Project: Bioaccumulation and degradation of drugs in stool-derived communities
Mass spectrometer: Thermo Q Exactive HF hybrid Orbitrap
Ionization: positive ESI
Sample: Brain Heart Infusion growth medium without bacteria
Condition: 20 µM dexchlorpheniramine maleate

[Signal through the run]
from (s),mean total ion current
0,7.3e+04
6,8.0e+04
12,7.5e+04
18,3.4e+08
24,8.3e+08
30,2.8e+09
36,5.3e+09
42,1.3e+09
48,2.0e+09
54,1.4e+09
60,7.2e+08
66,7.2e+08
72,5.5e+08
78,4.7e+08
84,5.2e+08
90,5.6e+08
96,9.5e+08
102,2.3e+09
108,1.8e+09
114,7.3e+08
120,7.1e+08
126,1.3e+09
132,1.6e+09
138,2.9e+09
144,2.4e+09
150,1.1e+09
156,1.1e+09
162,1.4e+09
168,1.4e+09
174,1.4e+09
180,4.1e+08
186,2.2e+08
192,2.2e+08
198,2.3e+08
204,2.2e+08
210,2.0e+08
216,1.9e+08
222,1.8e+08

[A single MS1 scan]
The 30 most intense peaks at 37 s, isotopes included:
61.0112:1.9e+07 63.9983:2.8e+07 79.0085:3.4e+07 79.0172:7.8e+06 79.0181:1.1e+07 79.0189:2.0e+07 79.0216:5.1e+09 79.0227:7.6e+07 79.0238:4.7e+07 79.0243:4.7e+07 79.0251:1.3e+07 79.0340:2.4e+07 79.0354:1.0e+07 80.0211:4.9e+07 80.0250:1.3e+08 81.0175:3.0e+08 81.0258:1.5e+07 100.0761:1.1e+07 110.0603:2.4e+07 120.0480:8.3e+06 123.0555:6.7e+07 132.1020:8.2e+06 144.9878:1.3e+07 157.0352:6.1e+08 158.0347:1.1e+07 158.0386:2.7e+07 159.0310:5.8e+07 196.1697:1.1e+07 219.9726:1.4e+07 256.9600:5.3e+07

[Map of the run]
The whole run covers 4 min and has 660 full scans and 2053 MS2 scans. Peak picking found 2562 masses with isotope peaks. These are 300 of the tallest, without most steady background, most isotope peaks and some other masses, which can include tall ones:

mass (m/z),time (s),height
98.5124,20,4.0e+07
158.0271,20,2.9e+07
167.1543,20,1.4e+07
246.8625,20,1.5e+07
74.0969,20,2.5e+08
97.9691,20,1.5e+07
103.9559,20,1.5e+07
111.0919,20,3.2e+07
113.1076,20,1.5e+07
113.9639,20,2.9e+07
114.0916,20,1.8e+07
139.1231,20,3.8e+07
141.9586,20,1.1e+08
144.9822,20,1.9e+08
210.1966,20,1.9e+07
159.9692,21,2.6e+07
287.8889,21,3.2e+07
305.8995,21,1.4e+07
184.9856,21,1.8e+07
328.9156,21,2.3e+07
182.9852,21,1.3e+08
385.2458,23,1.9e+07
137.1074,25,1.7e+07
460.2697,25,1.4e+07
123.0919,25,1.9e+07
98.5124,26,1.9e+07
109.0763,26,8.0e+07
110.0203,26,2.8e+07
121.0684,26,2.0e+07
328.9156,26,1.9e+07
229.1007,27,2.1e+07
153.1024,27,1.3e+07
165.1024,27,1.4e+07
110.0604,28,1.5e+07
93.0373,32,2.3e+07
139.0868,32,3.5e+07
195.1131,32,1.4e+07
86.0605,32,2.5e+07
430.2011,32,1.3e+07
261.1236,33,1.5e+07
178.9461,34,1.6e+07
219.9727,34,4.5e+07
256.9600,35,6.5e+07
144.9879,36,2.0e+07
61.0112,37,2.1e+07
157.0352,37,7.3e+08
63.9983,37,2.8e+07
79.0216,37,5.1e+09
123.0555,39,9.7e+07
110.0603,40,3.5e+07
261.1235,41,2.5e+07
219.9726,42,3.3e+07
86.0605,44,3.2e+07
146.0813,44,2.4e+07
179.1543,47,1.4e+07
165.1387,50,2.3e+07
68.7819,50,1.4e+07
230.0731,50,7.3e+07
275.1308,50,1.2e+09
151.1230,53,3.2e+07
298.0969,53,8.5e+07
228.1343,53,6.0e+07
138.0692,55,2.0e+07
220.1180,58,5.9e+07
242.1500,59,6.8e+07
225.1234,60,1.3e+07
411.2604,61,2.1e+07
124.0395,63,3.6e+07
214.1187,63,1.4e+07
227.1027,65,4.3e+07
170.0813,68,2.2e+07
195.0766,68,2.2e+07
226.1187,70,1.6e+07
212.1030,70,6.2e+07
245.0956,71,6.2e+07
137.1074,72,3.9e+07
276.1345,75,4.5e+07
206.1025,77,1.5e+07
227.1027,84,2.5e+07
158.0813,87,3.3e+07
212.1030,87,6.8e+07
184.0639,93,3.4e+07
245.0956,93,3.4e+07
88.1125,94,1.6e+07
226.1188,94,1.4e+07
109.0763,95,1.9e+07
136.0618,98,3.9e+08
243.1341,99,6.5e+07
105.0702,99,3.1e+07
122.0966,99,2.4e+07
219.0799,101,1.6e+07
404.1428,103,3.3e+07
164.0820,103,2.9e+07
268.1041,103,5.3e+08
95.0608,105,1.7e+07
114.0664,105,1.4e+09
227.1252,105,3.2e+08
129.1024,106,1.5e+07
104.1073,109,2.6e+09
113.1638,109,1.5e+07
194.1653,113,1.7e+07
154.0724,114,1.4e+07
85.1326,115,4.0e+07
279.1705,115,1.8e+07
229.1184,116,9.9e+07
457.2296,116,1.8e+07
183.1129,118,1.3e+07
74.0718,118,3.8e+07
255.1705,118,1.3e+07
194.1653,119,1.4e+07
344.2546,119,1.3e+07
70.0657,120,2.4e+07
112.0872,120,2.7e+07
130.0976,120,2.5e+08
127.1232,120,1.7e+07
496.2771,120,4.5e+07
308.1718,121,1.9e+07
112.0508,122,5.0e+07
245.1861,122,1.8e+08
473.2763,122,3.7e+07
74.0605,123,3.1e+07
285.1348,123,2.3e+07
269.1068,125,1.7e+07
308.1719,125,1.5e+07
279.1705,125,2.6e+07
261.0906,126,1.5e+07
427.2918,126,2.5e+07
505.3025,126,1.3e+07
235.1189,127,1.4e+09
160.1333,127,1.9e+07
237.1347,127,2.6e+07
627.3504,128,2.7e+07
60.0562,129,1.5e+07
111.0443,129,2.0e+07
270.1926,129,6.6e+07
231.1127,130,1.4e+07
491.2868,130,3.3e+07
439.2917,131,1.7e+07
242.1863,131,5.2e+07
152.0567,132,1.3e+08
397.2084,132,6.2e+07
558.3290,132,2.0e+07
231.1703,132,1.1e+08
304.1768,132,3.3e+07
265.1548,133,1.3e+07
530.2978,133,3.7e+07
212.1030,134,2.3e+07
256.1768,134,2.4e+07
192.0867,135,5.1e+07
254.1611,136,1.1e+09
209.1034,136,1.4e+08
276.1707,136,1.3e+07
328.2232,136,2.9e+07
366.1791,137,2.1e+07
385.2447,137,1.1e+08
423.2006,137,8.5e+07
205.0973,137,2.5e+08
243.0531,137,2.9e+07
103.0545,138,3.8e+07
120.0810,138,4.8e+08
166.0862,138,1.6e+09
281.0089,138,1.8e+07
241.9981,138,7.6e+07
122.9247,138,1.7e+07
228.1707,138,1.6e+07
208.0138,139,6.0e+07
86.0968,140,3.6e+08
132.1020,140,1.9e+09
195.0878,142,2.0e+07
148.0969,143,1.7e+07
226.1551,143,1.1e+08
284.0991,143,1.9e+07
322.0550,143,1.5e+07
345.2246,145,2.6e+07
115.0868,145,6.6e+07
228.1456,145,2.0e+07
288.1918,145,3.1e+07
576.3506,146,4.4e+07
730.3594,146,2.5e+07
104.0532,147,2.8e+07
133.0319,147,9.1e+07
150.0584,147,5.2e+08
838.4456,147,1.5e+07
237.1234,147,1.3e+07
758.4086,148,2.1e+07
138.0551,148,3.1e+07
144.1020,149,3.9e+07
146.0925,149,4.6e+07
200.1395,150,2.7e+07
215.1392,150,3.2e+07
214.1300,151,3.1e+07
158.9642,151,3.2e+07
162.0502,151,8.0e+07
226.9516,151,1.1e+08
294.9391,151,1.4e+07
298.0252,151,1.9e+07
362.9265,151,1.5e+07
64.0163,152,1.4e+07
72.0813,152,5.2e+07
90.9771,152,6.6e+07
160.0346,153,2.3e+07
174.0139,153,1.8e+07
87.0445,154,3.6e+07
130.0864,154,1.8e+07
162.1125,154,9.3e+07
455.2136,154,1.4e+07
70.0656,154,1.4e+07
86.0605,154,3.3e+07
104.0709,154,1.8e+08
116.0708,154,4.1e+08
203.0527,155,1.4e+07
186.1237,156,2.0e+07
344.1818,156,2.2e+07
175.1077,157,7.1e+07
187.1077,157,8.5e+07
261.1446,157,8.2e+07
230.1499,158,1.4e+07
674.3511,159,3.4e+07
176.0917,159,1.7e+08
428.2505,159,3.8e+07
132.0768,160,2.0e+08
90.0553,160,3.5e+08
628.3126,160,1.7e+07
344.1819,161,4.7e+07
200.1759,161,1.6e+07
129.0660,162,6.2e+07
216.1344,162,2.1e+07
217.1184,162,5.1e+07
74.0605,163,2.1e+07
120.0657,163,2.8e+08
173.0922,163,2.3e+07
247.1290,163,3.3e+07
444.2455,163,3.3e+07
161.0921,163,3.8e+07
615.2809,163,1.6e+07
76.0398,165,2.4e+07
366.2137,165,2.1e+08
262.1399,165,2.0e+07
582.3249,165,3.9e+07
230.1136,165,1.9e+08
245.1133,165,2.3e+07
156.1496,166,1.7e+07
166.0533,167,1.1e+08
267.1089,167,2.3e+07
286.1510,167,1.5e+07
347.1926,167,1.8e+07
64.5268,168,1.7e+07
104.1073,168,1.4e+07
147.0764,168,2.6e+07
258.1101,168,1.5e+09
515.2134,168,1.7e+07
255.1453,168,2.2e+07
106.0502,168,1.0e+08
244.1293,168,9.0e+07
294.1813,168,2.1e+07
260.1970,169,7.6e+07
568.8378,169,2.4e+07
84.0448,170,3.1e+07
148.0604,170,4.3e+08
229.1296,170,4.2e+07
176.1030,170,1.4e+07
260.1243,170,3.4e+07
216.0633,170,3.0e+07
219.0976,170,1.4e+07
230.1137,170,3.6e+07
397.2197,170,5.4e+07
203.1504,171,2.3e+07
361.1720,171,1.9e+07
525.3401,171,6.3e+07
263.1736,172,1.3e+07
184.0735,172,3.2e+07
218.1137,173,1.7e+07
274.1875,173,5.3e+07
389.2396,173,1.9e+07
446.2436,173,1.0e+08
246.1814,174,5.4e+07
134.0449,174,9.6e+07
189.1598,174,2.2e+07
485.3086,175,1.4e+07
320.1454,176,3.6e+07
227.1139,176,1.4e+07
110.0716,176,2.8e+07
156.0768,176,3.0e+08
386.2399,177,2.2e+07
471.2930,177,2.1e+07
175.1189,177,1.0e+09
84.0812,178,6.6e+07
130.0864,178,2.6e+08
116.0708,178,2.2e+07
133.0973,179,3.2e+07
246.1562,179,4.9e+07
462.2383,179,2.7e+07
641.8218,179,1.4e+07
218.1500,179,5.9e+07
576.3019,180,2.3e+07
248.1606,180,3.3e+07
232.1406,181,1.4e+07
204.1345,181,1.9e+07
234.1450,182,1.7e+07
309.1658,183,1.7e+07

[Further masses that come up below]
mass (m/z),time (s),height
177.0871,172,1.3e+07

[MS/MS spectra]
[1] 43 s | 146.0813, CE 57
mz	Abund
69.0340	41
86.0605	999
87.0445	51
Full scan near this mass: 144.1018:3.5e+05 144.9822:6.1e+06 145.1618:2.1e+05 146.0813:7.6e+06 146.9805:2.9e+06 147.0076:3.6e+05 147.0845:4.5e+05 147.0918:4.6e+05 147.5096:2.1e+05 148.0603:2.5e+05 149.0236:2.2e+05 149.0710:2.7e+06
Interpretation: [M+H]+ of C6H11NO3, probably 4-acetamidobutanoate, CC(=O)NCCCC(=O)O.
Annotated peaks: 87.0445: C4H7O2+ (*CCCC(=O)O); 86.0605: C4H8NO+ (*CCNC(C)=O); 69.0340: C4H5O+ (C2H7NO2 lost)
Candidates for C6H11NO3 [M+H]+, with the chance of each: 4-acetamidobutanoate, CC(=O)NCCCC(=O)O (76%); none of these (24%)

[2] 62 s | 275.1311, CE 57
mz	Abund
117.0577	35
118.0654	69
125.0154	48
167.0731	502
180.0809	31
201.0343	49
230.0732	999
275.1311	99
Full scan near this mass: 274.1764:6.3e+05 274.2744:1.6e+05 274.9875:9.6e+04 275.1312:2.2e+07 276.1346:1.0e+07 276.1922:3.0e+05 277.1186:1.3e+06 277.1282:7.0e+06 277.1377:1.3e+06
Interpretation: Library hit: chlorpheniramine; C16H19ClN2; [M+H]+; CN(C)CCC(c1ccc(Cl)cc1)c1ccccn1.
Annotated peaks: 275.1311: C16H20ClN2+ (precursor); 230.0732: C14H13ClN+ (C2H7N lost); 167.0731: C12H9N+•; 125.0154: C7H6Cl+ chlorobenzyl; 118.0654: C8H8N+

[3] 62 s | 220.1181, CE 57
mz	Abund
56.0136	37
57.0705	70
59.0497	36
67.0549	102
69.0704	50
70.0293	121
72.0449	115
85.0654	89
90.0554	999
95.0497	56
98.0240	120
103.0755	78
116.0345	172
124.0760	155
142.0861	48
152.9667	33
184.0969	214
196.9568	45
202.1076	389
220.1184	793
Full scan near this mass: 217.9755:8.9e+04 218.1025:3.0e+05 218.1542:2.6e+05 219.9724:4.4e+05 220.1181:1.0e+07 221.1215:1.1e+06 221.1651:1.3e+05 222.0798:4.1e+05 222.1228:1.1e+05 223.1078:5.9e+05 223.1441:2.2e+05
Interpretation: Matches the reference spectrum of pantothenic acid. Formula C9H17NO5, ion [M+H]+, structure CC(C)(CO)C(O)C(=O)NCCC(=O)O.
Annotated peaks: 220.1184: C9H18NO5+ (precursor); 202.1076: C9H16NO4+ (H2O lost); 184.0969: C9H14NO3+ (2 H2O lost); 142.0861: C7H12NO2+ (C2H6O3 lost); 124.0760: C7H10NO+; 116.0345: C4H6NO3+ (*C(=O)NCCC(=O)O); 103.0755: C5H11O2+ (*C(O)C(C)(C)CO); 98.0240: C4H4NO2+; 95.0497: C6H7O+; 90.0554: C3H8NO2+; 85.0654: C5H9O+; 72.0449: C3H6NO+; 70.0293: C3H4NO+; 69.0704: C5H9+; 67.0549: C5H7+; 59.0497: C3H7O+; 57.0705: C4H9+

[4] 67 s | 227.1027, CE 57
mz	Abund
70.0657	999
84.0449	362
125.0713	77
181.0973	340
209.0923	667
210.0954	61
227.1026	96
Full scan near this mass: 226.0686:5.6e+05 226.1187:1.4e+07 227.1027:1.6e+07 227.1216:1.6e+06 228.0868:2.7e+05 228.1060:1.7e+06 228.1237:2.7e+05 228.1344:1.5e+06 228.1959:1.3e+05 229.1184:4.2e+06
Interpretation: Tentatively Cyclo(Pro-Glu), O=C(O)CCC1NC(=O)C2CCCN2C1=O or a related isomer (C10H14N2O4, [M+H]+).
Annotated peaks: 227.1026: C10H15N2O4+ (precursor); 209.0923: C10H13N2O3+ (H2O lost); 181.0973: C9H13N2O2+ (CH2O2 lost); 125.0713: C6H9N2O+; 84.0449: C4H6NO+; 70.0657: C4H8N+

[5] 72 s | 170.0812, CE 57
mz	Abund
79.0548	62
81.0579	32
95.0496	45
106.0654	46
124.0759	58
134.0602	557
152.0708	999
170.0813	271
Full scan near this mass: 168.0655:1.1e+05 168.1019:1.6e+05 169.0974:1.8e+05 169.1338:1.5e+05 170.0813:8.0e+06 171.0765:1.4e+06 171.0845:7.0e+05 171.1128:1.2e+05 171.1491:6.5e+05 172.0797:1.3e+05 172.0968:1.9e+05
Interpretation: Putatively pyridoxine (C8H11NO3, [M+H]+): Oc1c(C)ncc(CO)c1CO.
Annotated peaks: 170.0813: C8H12NO3+ (precursor); 152.0708: C8H10NO2+ (H2O lost); 134.0602: C8H8NO+ (2 H2O lost); 124.0759: C7H10NO+ (CH2O2 lost); 106.0654: C7H8N+ (CH2O2 + H2O lost); 95.0496: C6H7O+ (C2H5NO2 lost); 79.0548: C6H7+ (C2H5NO3 lost)

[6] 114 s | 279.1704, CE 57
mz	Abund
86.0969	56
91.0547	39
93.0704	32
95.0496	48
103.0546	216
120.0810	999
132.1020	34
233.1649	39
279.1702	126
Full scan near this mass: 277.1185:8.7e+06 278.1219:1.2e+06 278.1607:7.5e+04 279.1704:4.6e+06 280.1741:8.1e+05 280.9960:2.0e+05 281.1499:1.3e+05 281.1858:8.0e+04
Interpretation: Tentatively 2-[[(2S)-2-amino-3-phenylpropanoyl]amino]hexanoic acid, CCCCC(NC(=O)C(N)Cc1ccccc1)C(=O)O or a related isomer (C15H22N2O3, [M+H]+).
Annotated peaks: 279.1702: C15H23N2O3+ (precursor); 120.0810: C8H10N+; 103.0546: C8H7+; 95.0496: C6H7O+; 86.0969: C5H12N+

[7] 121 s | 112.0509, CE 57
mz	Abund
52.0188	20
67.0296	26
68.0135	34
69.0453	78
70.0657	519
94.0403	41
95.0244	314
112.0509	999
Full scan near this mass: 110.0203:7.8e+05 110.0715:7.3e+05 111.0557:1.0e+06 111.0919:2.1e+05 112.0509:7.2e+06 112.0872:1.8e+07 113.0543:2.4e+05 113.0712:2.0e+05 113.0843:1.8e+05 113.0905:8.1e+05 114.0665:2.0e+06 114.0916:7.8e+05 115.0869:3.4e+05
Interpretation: [M+H]+ of C4H5N3O, probably Cytosine, N=c1ccnc(O)[nH]1. The spectrum may be mixed.

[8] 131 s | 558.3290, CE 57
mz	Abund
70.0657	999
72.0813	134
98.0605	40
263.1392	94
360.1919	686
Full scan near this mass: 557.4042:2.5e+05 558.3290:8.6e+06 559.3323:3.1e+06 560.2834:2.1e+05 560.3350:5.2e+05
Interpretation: [M+H]+ of C29H43N5O6; probably CC(C)C(N)C(=O)NC(C(=O)N1CCCC1C(=O)N1CCCC1C(=O)NC(Cc1ccccc1)C(=O)O)C(C)C or a near isomer.
Annotated peaks: 360.1919: C19H26N3O4+; 263.1392: C14H19N2O3+; 98.0605: C5H8NO+; 72.0813: C4H10N+; 70.0657: C4H8N+

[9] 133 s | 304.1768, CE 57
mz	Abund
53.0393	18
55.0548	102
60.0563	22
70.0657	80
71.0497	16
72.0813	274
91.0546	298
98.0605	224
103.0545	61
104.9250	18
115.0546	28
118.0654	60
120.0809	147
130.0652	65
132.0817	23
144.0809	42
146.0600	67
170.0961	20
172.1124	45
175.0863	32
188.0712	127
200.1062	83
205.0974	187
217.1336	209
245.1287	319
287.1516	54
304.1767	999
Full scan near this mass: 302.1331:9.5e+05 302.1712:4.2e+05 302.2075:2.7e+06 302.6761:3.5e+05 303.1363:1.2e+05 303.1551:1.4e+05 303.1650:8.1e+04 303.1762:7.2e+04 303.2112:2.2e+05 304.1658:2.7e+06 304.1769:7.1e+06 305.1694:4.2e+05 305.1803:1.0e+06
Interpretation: [M+H]+ of C15H21N5O2; probably N=C(N)NCCCC1NC(=O)C(Cc2ccccc2)NC1=O or a near isomer.
Annotated peaks: 304.1767: C15H22N5O2+ (precursor); 287.1516: C15H19N4O2+ (NH3 lost); 245.1287: C14H17N2O2+ (CH5N3 lost); 217.1336: C13H17N2O+ (C2H5N3O lost); 205.0974: C11H13N2O2+ (C4H9N3 lost); 200.1062: C11H12N4+•; 188.0712: C11H10NO2+; 175.0863: C10H11N2O+; 172.1124: C12H14N+; 170.0961: C12H12N+; 146.0600: C9H8NO+; 144.0809: C10H10N+; 132.0817: C9H10N+; 130.0652: C9H8N+; 120.0809: C8H10N+; 118.0654: C8H8N+; 115.0546: C9H7+; 103.0545: C8H7+; 98.0605: C5H8NO+; 91.0546: C7H7+; 72.0813: C4H10N+; 71.0497: C4H7O+; 70.0657: C4H8N+; 55.0548: C4H7+; 53.0393: C4H5+

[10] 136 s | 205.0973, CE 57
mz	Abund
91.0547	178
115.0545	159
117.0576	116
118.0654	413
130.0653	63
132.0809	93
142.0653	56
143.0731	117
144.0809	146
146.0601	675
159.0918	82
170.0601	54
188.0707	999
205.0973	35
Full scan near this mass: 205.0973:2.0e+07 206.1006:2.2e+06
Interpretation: [M+H]+ of Tryptophan (C11H12N2O2); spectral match. NC(Cc1c[nH]c2ccccc12)C(=O)O.
Annotated peaks: 205.0973: C11H13N2O2+ (precursor); 188.0707: C11H10NO2+ (NH3 lost); 170.0601: C11H8NO+ (H2O + NH3 lost); 159.0918: C10H11N2+ tryptophan immonium; 146.0601: C9H8NO+ (C2H5NO lost); 144.0809: C10H10N+ (CH3NO2 lost); 143.0731: C10H9N+•; 142.0653: C10H8N+ (CH5NO2 lost); 132.0809: C9H10N+ (*Cc1c[nH]c2ccccc12); 130.0653: C9H8N+ indolylmethyl (quinolinium); 118.0654: C8H8N+ (*c1c[nH]c2ccccc12); 117.0576: C8H7N+•; 115.0545: C9H7+ (C2H6N2O2 lost); 91.0547: C7H7+

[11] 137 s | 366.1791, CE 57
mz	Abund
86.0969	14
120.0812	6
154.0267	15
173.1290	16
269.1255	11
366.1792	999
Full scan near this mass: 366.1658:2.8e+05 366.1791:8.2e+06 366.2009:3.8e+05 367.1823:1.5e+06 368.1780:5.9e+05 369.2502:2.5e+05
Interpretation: Tentatively Leu-Val-Pro, CC(C)CC(N)C(=O)NC(C(=O)N1CCCC1C(=O)O)C(C)C or a related isomer (C16H29N3O4, [M+K]+). Likely class: Carboxylic acids and derivatives. This ion alone may not settle the call.
Annotated peaks: 366.1792: C16H29KN3O4+ (precursor); 173.1290: C8H17N2O2+; 154.0267: C5H9KNO2+; 120.0812: C8H10N+; 86.0969: C5H12N+

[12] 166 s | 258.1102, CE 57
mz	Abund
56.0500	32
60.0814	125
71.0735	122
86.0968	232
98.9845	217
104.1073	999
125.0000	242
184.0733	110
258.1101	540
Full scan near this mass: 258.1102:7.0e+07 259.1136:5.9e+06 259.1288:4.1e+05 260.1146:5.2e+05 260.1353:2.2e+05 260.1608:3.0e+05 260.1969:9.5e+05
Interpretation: [M+H]+, C8H20NO6P, [N+](C)(C)(C)CCOP(=O)([O-])OCC(O)CO, Glycero-3-phosphocholine [level 2].
Annotated peaks: 258.1101: C8H21NO6P+ (precursor); 184.0733: C5H15NO4P+ (C3H6O2 lost); 125.0000: C2H6O4P+; 104.1073: C5H14NO+; 98.9845: H4O4P+; 86.0968: C5H12N+; 60.0814: C3H10N+; 56.0500: C3H6N+

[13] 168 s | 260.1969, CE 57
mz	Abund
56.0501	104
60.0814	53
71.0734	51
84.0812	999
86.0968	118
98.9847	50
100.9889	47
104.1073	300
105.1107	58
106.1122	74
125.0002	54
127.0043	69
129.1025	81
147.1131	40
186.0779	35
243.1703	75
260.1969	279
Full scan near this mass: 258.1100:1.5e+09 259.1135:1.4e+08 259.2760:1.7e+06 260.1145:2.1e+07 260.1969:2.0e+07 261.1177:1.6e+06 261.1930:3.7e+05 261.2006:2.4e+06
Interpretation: [M+H]+ of C12H25N3O3. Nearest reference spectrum H-Lys-Leu-OH, CC(C)CC(NC(=O)C(N)CCCCN)C(=O)O; the fit is partial, so an isomer is as likely. Ambiguous: Lysyl-Isoleucine (CCC(C)C(NC(=O)C(N)CCCCN)C(=O)O) fits too.
Annotated peaks: 260.1969: C12H26N3O3+ (precursor); 243.1703: C12H23N2O3+ (NH3 lost); 147.1131: C6H15N2O2+; 129.1025: C6H13N2O+; 86.0968: C5H12N+; 84.0812: C5H10N+; 56.0501: C3H6N+

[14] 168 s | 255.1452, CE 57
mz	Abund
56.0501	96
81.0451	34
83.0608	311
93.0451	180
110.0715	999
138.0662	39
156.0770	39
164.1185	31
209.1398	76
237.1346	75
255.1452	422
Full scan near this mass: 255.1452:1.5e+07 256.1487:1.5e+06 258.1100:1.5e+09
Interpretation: Tentative: histidyl-dl-valine (C11H18N4O3, [M+H]+), CC(C)C(NC(=O)C(N)Cc1cnc[nH]1)C(=O)O, or a close isomer.
Annotated peaks: 255.1452: C11H19N4O3+ (precursor); 237.1346: C11H17N4O2+ (H2O lost); 209.1398: C10H17N4O+ (CH2O2 lost); 164.1185: C9H14N3+ (C2H5NO3 lost); 156.0770: C6H10N3O2+ (C5H9NO lost); 138.0662: C6H8N3O+; 110.0715: C5H8N3+; 93.0451: C5H5N2+; 83.0608: C4H7N2+

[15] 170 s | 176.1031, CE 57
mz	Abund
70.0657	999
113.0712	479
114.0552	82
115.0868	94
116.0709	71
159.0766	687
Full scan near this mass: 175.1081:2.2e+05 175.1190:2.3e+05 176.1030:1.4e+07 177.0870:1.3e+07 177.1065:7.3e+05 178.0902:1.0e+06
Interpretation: C6H13N3O3, seen as [M+H]+. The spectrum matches Citrulline, NC(=O)NCCCC(N)C(=O)O (MSI level 2).
Annotated peaks: 159.0766: C6H11N2O3+ (NH3 lost); 116.0709: C5H10NO2+ (*CCCC(N)C(=O)O); 115.0868: C5H11N2O+ (CH3NO2 lost); 114.0552: C5H8NO2+ (CH6N2O lost); 113.0712: C5H9N2O+ (CH5NO2 lost); 70.0657: C4H8N+

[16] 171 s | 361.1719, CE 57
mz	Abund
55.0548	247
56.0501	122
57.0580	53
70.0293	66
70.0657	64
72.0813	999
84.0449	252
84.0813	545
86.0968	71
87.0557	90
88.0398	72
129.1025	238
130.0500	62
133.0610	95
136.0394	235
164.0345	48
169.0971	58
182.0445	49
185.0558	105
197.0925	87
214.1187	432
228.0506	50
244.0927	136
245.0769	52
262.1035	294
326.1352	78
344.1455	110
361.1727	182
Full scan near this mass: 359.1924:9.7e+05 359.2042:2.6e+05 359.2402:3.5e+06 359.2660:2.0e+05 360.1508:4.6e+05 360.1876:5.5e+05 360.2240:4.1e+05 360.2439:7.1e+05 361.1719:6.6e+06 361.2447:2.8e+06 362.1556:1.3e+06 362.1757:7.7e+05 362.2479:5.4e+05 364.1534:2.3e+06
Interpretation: Tentatively Val-Asn-Glu, CC(C)C(N)C(=O)NC(CC(N)=O)C(=O)NC(CCC(=O)O)C(=O)O or a related isomer (C14H24N4O7, [M+H]+).
Annotated peaks: 361.1727: C14H25N4O7+ (precursor); 344.1455: C14H22N3O7+ (NH3 lost); 326.1352: C14H20N3O6+ (H2O + NH3 lost); 262.1035: C9H16N3O6+ (C5H9NO lost); 245.0769: C9H13N2O6+; 244.0927: C9H14N3O5+; 228.0506: C9H10NO6+; 214.1187: C9H16N3O3+; 197.0925: C9H13N2O3+; 185.0558: C7H9N2O4+; 182.0445: C8H8NO4+; 169.0971: C8H13N2O2+; 164.0345: C8H6NO3+; 136.0394: C7H6NO2+; 133.0610: C4H9N2O3+; 130.0500: C5H8NO3+; 129.1025: C6H13N2O+; 88.0398: C3H6NO2+; 87.0557: C3H7N2O+; 86.0968: C5H12N+; 84.0813: C5H10N+; 84.0449: C4H6NO+; 72.0813: C4H10N+; 70.0657: C4H8N+; 70.0293: C3H4NO+; 56.0501: C3H6N+; 55.0548: C4H7+

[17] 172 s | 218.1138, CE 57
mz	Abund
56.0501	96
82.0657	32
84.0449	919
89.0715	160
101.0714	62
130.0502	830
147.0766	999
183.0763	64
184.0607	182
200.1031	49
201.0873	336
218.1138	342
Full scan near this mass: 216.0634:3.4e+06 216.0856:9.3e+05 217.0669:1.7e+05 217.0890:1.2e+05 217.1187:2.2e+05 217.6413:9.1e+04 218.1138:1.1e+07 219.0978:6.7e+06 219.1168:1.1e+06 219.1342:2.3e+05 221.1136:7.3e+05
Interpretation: Tentatively Alanyl-l-glutamine, CC(N)C(=O)NC(CCC(N)=O)C(=O)O or a related isomer (C8H15N3O4, [M+H]+).
Annotated peaks: 218.1138: C8H16N3O4+ (precursor); 201.0873: C8H13N2O4+ (NH3 lost); 200.1031: C8H14N3O3+ (H2O lost); 183.0763: C8H11N2O3+ (H2O + NH3 lost); 147.0766: C5H11N2O3+ (C3H5NO lost); 130.0502: C5H8NO3+ (C3H8N2O lost); 101.0714: C4H9N2O+; 89.0715: C3H9N2O+; 84.0449: C4H6NO+; 56.0501: C3H6N+

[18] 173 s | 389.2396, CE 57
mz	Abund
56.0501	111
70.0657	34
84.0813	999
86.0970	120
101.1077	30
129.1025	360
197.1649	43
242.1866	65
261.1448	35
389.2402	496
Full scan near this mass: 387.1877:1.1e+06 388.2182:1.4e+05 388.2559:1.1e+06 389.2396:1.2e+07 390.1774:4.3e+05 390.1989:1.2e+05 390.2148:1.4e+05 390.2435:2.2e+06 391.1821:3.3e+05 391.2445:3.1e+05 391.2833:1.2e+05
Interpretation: Tentatively Lys-Ile-Glu, CCC(C)C(NC(=O)C(N)CCCCN)C(=O)NC(CCC(=O)O)C(=O)O or a related isomer (C17H32N4O6, [M+H]+).
Annotated peaks: 389.2402: C17H33N4O6+ (precursor); 242.1866: C12H24N3O2+; 197.1649: C11H21N2O+; 129.1025: C6H13N2O+; 86.0970: C5H12N+; 84.0813: C5H10N+; 56.0501: C3H6N+
Candidates for C17H32N4O6 [M+H]+, with the chance of each: Lys-Ile-Glu, CCC(C)C(NC(=O)C(N)CCCCN)C(=O)NC(CCC(=O)O)C(=O)O (30%); Lys-Leu-Glu, CC(C)CC(NC(=O)C(N)CCCCN)C(=O)NC(CCC(=O)O)C(=O)O (11%); none of these (59%)

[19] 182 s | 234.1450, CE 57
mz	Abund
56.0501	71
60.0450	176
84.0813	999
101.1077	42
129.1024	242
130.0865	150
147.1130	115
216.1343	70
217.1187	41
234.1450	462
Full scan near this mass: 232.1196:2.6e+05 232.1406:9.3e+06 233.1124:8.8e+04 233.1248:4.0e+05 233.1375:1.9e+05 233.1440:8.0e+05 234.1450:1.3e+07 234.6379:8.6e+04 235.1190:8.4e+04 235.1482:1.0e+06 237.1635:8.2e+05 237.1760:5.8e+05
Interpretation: [M+H]+ of C9H19N3O4; probably Seryl-lysine, NCCCCC(NC(=O)C(N)CO)C(=O)O or a near isomer.
Annotated peaks: 234.1450: C9H20N3O4+ (precursor); 217.1187: C9H17N2O4+ (NH3 lost); 216.1343: C9H18N3O3+ (H2O lost); 147.1130: C6H15N2O2+ (C3H5NO2 lost); 130.0865: C6H12NO2+; 129.1024: C6H13N2O+; 101.1077: C5H13N2+; 84.0813: C5H10N+; 60.0450: C2H6NO+; 56.0501: C3H6N+

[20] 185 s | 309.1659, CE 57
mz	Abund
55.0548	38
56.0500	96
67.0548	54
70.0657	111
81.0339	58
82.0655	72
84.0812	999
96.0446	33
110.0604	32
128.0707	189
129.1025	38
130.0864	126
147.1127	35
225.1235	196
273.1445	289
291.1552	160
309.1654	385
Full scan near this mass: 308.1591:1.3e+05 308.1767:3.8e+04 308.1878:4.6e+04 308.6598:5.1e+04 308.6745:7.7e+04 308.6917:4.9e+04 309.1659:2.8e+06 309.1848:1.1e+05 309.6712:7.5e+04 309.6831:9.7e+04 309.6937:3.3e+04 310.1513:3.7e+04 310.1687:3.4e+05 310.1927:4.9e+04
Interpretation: Tentative: fructosyl-lysine (C12H24N2O7, [M+H]+), NC(CCCCNCC(=O)C(O)C(O)C(O)CO)C(=O)O, or a close isomer.
Annotated peaks: 309.1654: C12H25N2O7+ (precursor); 291.1552: C12H23N2O6+ (H2O lost); 273.1445: C12H21N2O5+ (2 H2O lost); 225.1235: C11H17N2O3+; 147.1127: C6H15N2O2+; 130.0864: C6H12NO2+; 128.0707: C6H10NO2+; 110.0604: C6H8NO+; 96.0446: C5H6NO+; 84.0812: C5H10N+; 82.0655: C5H8N+; 81.0339: C5H5O+; 70.0657: C4H8N+; 67.0548: C5H7+; 56.0500: C3H6N+; 55.0548: C4H7+

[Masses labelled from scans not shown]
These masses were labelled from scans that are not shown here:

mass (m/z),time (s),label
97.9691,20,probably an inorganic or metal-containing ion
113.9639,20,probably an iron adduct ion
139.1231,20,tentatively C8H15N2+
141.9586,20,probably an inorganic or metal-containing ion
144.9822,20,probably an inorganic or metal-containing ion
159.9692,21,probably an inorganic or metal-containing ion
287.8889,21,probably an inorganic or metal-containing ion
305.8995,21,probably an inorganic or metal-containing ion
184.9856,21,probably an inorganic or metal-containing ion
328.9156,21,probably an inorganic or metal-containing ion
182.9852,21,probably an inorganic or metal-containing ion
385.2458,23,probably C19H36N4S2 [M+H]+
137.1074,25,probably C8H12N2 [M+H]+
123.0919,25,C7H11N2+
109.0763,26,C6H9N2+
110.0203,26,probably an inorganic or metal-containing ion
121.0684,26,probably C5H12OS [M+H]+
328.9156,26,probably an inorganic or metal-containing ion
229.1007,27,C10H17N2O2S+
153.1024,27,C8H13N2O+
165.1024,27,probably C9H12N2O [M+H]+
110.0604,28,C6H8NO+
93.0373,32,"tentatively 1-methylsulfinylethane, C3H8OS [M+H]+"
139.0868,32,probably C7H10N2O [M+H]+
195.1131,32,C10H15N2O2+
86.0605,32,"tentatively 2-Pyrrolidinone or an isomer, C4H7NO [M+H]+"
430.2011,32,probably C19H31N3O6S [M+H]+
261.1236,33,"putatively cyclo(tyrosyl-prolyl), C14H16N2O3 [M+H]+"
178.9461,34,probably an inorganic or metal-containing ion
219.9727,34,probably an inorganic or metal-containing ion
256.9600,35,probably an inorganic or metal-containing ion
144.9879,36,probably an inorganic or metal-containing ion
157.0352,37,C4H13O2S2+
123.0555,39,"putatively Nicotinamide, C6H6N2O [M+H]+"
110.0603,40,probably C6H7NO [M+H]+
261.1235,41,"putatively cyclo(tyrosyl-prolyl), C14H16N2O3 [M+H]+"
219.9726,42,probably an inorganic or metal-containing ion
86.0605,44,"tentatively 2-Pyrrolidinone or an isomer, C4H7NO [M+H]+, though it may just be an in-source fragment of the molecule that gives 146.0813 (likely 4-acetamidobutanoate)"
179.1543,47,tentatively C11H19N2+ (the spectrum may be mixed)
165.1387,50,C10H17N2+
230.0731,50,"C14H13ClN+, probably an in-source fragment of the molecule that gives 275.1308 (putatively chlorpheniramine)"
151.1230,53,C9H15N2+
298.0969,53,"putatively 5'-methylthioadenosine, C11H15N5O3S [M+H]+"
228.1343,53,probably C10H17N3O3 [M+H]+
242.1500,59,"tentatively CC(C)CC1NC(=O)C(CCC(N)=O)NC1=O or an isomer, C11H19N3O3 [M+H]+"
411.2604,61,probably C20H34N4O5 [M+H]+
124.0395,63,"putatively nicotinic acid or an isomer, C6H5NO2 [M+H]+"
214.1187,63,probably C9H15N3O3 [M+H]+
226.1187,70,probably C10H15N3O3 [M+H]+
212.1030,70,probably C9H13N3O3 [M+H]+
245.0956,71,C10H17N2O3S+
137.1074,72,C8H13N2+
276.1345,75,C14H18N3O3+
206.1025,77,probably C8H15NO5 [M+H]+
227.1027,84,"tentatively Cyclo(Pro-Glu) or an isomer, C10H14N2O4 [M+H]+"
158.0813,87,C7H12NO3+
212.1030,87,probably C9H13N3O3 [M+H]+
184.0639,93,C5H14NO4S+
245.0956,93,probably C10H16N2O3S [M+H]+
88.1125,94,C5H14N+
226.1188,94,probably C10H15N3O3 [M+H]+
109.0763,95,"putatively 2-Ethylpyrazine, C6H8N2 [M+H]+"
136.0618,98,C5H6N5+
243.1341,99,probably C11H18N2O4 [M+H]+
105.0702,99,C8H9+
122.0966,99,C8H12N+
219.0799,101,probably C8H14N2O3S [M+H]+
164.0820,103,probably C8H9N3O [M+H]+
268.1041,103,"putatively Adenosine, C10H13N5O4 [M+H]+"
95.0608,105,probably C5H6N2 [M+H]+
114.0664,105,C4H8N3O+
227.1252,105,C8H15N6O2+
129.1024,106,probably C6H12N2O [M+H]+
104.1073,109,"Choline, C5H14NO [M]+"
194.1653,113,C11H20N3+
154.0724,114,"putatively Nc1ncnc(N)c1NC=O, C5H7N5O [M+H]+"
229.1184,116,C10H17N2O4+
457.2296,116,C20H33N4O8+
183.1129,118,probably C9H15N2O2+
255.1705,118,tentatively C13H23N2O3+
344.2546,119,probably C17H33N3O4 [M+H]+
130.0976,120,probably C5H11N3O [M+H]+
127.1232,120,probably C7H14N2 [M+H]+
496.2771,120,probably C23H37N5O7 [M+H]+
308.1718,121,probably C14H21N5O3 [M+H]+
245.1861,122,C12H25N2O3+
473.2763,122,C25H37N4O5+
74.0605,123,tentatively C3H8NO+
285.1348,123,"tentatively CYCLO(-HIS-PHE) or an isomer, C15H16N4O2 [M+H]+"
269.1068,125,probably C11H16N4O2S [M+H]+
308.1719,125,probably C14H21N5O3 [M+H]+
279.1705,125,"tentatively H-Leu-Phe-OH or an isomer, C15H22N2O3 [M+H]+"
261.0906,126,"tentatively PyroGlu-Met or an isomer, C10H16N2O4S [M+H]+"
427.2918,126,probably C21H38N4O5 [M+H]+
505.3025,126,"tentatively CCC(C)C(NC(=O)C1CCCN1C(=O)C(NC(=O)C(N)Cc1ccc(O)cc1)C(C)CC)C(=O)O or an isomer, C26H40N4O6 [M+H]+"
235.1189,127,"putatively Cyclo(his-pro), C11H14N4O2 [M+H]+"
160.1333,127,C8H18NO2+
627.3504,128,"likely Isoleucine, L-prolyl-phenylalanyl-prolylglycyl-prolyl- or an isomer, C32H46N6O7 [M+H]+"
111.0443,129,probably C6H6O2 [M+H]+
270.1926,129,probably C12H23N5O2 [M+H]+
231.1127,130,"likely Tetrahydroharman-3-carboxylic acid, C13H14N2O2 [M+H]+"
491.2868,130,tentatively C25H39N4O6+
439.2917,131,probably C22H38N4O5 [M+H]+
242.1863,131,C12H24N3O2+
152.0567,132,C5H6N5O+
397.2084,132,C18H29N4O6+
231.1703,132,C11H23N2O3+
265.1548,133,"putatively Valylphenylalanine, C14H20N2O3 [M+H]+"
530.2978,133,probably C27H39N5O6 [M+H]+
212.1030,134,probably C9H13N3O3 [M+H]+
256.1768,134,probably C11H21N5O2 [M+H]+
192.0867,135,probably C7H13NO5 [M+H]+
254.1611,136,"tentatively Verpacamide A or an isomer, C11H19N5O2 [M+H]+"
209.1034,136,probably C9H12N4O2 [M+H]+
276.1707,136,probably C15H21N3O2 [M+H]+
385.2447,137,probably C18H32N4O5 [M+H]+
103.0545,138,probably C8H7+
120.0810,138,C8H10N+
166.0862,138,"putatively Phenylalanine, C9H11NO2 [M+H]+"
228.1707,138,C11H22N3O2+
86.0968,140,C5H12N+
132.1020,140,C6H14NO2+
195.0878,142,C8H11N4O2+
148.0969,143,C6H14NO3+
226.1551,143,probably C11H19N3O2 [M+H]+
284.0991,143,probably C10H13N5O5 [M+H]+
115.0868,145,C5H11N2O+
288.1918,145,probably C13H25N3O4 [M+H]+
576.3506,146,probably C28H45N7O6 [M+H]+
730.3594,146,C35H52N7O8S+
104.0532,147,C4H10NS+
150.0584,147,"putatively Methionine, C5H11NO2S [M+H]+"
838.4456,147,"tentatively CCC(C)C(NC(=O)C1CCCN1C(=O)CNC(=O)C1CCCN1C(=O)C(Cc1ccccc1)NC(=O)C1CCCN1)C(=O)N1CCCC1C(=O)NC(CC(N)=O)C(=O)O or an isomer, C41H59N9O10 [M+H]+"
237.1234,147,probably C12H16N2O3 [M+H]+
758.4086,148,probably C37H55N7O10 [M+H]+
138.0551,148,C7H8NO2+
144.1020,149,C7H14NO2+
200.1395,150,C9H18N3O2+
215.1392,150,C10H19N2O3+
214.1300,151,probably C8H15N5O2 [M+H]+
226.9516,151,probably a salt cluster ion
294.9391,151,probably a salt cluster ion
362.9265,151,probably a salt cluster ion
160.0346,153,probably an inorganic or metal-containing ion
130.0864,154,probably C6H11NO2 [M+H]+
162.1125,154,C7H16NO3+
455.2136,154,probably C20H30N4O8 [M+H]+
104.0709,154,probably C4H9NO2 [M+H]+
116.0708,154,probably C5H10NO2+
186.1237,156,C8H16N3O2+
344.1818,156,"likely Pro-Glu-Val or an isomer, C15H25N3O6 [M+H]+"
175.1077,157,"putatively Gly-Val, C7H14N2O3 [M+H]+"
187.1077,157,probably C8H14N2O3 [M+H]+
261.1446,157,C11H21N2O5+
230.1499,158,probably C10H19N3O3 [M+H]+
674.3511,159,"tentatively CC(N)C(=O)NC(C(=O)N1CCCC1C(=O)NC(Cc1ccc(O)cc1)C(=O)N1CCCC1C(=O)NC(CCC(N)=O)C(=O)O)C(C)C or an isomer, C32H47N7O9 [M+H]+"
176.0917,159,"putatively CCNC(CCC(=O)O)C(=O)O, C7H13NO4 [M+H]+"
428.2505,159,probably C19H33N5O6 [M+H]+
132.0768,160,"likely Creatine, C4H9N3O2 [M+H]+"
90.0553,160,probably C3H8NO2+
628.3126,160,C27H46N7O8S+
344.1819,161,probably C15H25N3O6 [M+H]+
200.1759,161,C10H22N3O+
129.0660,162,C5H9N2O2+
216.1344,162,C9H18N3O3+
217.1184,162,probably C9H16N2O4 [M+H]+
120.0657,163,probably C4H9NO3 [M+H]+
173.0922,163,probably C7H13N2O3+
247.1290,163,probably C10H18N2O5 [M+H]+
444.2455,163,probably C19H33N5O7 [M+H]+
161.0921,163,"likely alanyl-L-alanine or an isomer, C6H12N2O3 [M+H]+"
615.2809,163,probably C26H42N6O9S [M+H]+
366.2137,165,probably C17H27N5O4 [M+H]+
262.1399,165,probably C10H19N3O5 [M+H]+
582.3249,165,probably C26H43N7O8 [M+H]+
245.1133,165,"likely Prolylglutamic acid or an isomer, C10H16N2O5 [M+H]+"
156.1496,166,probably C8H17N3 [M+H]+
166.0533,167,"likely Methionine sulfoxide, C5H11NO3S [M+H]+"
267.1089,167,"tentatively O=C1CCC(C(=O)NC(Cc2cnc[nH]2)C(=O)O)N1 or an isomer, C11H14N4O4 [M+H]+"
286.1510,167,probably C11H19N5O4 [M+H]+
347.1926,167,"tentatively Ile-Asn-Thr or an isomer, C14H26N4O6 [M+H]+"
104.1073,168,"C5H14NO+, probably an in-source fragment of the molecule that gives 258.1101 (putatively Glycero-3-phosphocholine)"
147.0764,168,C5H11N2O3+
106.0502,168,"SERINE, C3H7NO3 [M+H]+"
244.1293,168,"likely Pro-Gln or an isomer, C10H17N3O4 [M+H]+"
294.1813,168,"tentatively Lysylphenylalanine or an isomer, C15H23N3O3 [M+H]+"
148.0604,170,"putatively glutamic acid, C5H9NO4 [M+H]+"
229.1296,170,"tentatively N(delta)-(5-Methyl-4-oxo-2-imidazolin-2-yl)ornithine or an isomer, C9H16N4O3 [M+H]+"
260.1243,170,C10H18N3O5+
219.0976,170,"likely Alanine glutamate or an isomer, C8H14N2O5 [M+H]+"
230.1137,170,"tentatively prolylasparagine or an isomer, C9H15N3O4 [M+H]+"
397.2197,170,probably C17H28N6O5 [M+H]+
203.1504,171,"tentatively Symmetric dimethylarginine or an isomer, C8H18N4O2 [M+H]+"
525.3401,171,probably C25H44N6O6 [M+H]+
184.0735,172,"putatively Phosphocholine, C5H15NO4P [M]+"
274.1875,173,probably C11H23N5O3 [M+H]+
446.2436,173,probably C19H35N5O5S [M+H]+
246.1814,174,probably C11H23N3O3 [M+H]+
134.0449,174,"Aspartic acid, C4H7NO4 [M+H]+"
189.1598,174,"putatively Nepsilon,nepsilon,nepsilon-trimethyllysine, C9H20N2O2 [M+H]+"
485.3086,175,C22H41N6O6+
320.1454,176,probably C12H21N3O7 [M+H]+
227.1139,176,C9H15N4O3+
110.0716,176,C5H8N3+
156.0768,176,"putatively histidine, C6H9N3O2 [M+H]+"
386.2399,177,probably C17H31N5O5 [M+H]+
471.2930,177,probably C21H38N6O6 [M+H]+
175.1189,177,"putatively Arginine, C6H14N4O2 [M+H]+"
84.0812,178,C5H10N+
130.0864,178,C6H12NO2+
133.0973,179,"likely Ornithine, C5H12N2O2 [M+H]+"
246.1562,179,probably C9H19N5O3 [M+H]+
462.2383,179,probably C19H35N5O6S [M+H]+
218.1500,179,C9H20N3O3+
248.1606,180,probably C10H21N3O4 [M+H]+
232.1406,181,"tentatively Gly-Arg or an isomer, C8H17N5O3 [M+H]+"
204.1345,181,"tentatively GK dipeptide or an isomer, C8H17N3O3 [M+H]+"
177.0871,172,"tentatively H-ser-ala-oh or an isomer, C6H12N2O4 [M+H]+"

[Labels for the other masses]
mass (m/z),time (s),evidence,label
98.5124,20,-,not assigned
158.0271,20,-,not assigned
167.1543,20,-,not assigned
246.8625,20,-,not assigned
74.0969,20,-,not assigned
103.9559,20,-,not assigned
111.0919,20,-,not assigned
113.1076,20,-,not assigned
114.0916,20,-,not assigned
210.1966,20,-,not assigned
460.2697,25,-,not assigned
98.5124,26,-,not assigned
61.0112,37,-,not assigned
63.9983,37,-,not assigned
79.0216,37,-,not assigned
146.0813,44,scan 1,"likely 4-acetamidobutanoate, C6H11NO3 [M+H]+"
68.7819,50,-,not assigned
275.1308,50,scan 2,"putatively chlorpheniramine, C16H19ClN2 [M+H]+"
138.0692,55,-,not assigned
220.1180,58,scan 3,"putatively pantothenic acid, C9H17NO5 [M+H]+"
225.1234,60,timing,probably [M+H-NH3]+ of the molecule that gives 242.1500 (tentatively CC(C)CC1NC(=O)C(CCC(N)=O)NC1=O or an isomer)
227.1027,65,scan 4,"tentatively Cyclo(Pro-Glu) or an isomer, C10H14N2O4 [M+H]+"
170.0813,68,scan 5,"putatively pyridoxine, C8H11NO3 [M+H]+"
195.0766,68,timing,probably [M+H-NH3]+ of the molecule that gives 212.1030 (C9H13N3O3)
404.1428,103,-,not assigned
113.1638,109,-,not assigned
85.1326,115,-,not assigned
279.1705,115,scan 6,"tentatively 2-[[(2S)-2-amino-3-phenylpropanoyl]amino]hexanoic acid or an isomer, C15H22N2O3 [M+H]+"
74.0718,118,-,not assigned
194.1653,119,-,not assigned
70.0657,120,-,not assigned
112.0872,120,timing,probably [M+H-H2O]+ of the molecule that gives 130.0976 (C5H11N3O)
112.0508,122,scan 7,"likely Cytosine, C4H5N3O [M+H]+ (the spectrum may be mixed)"
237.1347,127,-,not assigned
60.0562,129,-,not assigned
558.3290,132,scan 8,"likely CC(C)C(N)C(=O)NC(C(=O)N1CCCC1C(=O)N1CCCC1C(=O)NC(Cc1ccccc1)C(=O)O)C(C)C or an isomer, C29H43N5O6 [M+H]+"
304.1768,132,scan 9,"likely N=C(N)NCCCC1NC(=O)C(Cc2ccccc2)NC1=O or an isomer, C15H21N5O2 [M+H]+"
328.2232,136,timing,probably [M+H]+ of the molecule that gives 366.1791 (tentatively Leu-Val-Pro or an isomer)
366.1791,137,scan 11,"tentatively Leu-Val-Pro or an isomer, C16H29N3O4 [M+K]+"
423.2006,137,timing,probably [M+K]+ of the molecule that gives 385.2447 (C18H32N4O5)
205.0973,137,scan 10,"putatively Tryptophan, C11H12N2O2 [M+H]+"
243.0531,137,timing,probably [M+K]+ of the molecule that gives 205.0973 (putatively Tryptophan)
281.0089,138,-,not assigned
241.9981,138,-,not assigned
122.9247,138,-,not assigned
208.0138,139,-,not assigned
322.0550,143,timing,probably [M+K]+ of the molecule that gives 284.0991 (C10H13N5O5)
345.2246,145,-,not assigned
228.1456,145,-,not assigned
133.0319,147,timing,probably [M+H-NH3]+ of the molecule that gives 150.0584 (putatively Methionine)
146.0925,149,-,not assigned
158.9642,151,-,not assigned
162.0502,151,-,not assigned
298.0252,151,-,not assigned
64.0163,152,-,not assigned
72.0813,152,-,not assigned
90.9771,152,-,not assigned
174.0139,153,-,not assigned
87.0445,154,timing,probably [M+H-NH3]+ of the molecule that gives 104.0709 (C4H9NO2)
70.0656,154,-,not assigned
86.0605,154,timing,probably [M+H-H2O]+ of the molecule that gives 104.0709 (C4H9NO2)
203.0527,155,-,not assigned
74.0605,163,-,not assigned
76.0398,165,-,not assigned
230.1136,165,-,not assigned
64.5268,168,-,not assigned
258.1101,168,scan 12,"putatively Glycero-3-phosphocholine, C8H20NO6P [M+H]+"
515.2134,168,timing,probably [2M+H]+ of the molecule that gives 258.1101 (putatively Glycero-3-phosphocholine)
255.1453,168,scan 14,"tentatively histidyl-dl-valine or an isomer, C11H18N4O3 [M+H]+"
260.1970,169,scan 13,"tentatively H-Lys-Leu-OH or an isomer, C12H25N3O3 [M+H]+"
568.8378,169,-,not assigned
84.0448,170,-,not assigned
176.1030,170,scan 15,"putatively Citrulline, C6H13N3O3 [M+H]+"
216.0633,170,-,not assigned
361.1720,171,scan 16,"tentatively Val-Asn-Glu or an isomer, C14H24N4O7 [M+H]+"
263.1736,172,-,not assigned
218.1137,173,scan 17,"tentatively Alanyl-l-glutamine or an isomer, C8H15N3O4 [M+H]+"
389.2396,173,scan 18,"tentatively Lys-Ile-Glu or an isomer, C17H32N4O6 [M+H]+"
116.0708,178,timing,probably [M+H-NH3]+ of the molecule that gives 133.0973 (likely Ornithine)
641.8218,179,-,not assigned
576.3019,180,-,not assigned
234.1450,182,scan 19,"likely Seryl-lysine or an isomer, C9H19N3O4 [M+H]+"
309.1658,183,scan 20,"tentatively fructosyl-lysine or an isomer, C12H24N2O7 [M+H]+"

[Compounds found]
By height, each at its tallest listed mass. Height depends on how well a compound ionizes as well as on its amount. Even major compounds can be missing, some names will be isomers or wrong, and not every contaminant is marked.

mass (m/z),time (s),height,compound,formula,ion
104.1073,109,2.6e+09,Choline,C5H14NO,[M]+
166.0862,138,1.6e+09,putatively Phenylalanine,C9H11NO2,[M+H]+
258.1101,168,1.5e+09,putatively Glycero-3-phosphocholine,C8H20NO6P,[M+H]+
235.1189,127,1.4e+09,putatively Cyclo(his-pro),C11H14N4O2,[M+H]+
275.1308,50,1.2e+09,putatively chlorpheniramine,C16H19ClN2,[M+H]+
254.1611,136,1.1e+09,tentatively Verpacamide A or an isomer,C11H19N5O2,[M+H]+
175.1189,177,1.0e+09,putatively Arginine,C6H14N4O2,[M+H]+
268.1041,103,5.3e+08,putatively Adenosine,C10H13N5O4,[M+H]+
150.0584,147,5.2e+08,putatively Methionine,C5H11NO2S,[M+H]+
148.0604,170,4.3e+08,putatively glutamic acid,C5H9NO4,[M+H]+
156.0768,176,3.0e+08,putatively histidine,C6H9N3O2,[M+H]+
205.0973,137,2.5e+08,putatively Tryptophan,C11H12N2O2,[M+H]+
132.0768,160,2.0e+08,likely Creatine,C4H9N3O2,[M+H]+
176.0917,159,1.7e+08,putatively CCNC(CCC(=O)O)C(=O)O,C7H13NO4,[M+H]+
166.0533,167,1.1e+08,likely Methionine sulfoxide,C5H11NO3S,[M+H]+
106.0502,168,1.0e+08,SERINE,C3H7NO3,[M+H]+
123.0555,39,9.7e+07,putatively Nicotinamide,C6H6N2O,[M+H]+
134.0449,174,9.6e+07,Aspartic acid,C4H7NO4,[M+H]+
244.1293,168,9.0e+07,likely Pro-Gln or an isomer,C10H17N3O4,[M+H]+
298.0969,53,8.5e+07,putatively 5'-methylthioadenosine,C11H15N5O3S,[M+H]+
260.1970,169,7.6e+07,tentatively H-Lys-Leu-OH or an isomer,C12H25N3O3,[M+H]+
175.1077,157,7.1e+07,putatively Gly-Val,C7H14N2O3,[M+H]+
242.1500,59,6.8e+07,tentatively CC(C)CC1NC(=O)C(CCC(N)=O)NC1=O or an isomer,C11H19N3O3,[M+H]+
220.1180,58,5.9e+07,putatively pantothenic acid,C9H17NO5,[M+H]+
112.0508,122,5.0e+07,likely Cytosine (the spectrum may be mixed),C4H5N3O,[M+H]+
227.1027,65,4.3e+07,tentatively Cyclo(Pro-Glu) or an isomer,C10H14N2O4,[M+H]+
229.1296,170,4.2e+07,tentatively N(delta)-(5-Methyl-4-oxo-2-imidazolin-2-yl)ornithine or an isomer,C9H16N4O3,[M+H]+
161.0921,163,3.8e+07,likely alanyl-L-alanine or an isomer,C6H12N2O3,[M+H]+
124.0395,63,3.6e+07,putatively nicotinic acid or an isomer,C6H5NO2,[M+H]+
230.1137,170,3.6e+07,tentatively prolylasparagine or an isomer,C9H15N3O4,[M+H]+
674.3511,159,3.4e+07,tentatively CC(N)C(=O)NC(C(=O)N1CCCC1C(=O)NC(Cc1ccc(O)cc1)C(=O)N1CCCC1C(=O)NC(CCC(N)=O)C(=O)O)C(C)C or an isomer,C32H47N7O9,[M+H]+
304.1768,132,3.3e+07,likely N=C(N)NCCCC1NC(=O)C(Cc2ccccc2)NC1=O or an isomer,C15H21N5O2,[M+H]+
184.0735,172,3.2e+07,putatively Phosphocholine,C5H15NO4P,[M]+
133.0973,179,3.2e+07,likely Ornithine,C5H12N2O2,[M+H]+
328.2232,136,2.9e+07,tentatively Leu-Val-Pro or an isomer,C16H29N3O4,probably [M+H]+
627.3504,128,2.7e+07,"likely Isoleucine, L-prolyl-phenylalanyl-prolylglycyl-prolyl- or an isomer",C32H46N6O7,[M+H]+
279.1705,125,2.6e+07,tentatively H-Leu-Phe-OH or an isomer,C15H22N2O3,[M+H]+
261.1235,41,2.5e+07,putatively cyclo(tyrosyl-prolyl),C14H16N2O3,[M+H]+
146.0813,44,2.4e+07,likely 4-acetamidobutanoate,C6H11NO3,[M+H]+
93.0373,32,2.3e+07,tentatively 1-methylsulfinylethane,C3H8OS,[M+H]+
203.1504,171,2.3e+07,tentatively Symmetric dimethylarginine or an isomer,C8H18N4O2,[M+H]+
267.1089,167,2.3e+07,tentatively O=C1CCC(C(=O)NC(Cc2cnc[nH]2)C(=O)O)N1 or an isomer,C11H14N4O4,[M+H]+
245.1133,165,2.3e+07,likely Prolylglutamic acid or an isomer,C10H16N2O5,[M+H]+
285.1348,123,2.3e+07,tentatively CYCLO(-HIS-PHE) or an isomer,C15H16N4O2,[M+H]+
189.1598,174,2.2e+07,"putatively Nepsilon,nepsilon,nepsilon-trimethyllysine",C9H20N2O2,[M+H]+
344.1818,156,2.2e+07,likely Pro-Glu-Val or an isomer,C15H25N3O6,[M+H]+
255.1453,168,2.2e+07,tentatively histidyl-dl-valine or an isomer,C11H18N4O3,[M+H]+
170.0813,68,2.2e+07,putatively pyridoxine,C8H11NO3,[M+H]+
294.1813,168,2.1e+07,tentatively Lysylphenylalanine or an isomer,C15H23N3O3,[M+H]+
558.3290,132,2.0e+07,likely CC(C)C(N)C(=O)NC(C(=O)N1CCCC1C(=O)N1CCCC1C(=O)NC(Cc1ccccc1)C(=O)O)C(C)C or an isomer,C29H43N5O6,[M+H]+
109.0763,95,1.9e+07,putatively 2-Ethylpyrazine,C6H8N2,[M+H]+
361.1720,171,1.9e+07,tentatively Val-Asn-Glu or an isomer,C14H24N4O7,[M+H]+
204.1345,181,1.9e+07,tentatively GK dipeptide or an isomer,C8H17N3O3,[M+H]+
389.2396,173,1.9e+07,tentatively Lys-Ile-Glu or an isomer,C17H32N4O6,[M+H]+
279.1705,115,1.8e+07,tentatively 2-[[(2S)-2-amino-3-phenylpropanoyl]amino]hexanoic acid or an isomer,C15H22N2O3,[M+H]+
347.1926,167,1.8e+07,tentatively Ile-Asn-Thr or an isomer,C14H26N4O6,[M+H]+
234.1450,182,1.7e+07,likely Seryl-lysine or an isomer,C9H19N3O4,[M+H]+
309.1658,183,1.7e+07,tentatively fructosyl-lysine or an isomer,C12H24N2O7,[M+H]+
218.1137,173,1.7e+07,tentatively Alanyl-l-glutamine or an isomer,C8H15N3O4,[M+H]+
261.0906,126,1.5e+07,tentatively PyroGlu-Met or an isomer,C10H16N2O4S,[M+H]+
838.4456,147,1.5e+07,tentatively CCC(C)C(NC(=O)C1CCCN1C(=O)CNC(=O)C1CCCN1C(=O)C(Cc1ccccc1)NC(=O)C1CCCN1)C(=O)N1CCCC1C(=O)NC(CC(N)=O)C(=O)O or an isomer,C41H59N9O10,[M+H]+
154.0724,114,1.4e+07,putatively Nc1ncnc(N)c1NC=O,C5H7N5O,[M+H]+
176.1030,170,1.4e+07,putatively Citrulline,C6H13N3O3,[M+H]+
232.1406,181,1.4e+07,tentatively Gly-Arg or an isomer,C8H17N5O3,[M+H]+
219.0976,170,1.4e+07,likely Alanine glutamate or an isomer,C8H14N2O5,[M+H]+
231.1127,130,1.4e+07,likely Tetrahydroharman-3-carboxylic acid,C13H14N2O2,[M+H]+
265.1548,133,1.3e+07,putatively Valylphenylalanine,C14H20N2O3,[M+H]+
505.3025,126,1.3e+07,tentatively CCC(C)C(NC(=O)C1CCCN1C(=O)C(NC(=O)C(N)Cc1ccc(O)cc1)C(C)CC)C(=O)O or an isomer,C26H40N4O6,[M+H]+
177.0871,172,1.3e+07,tentatively H-ser-ala-oh or an isomer,C6H12N2O4,[M+H]+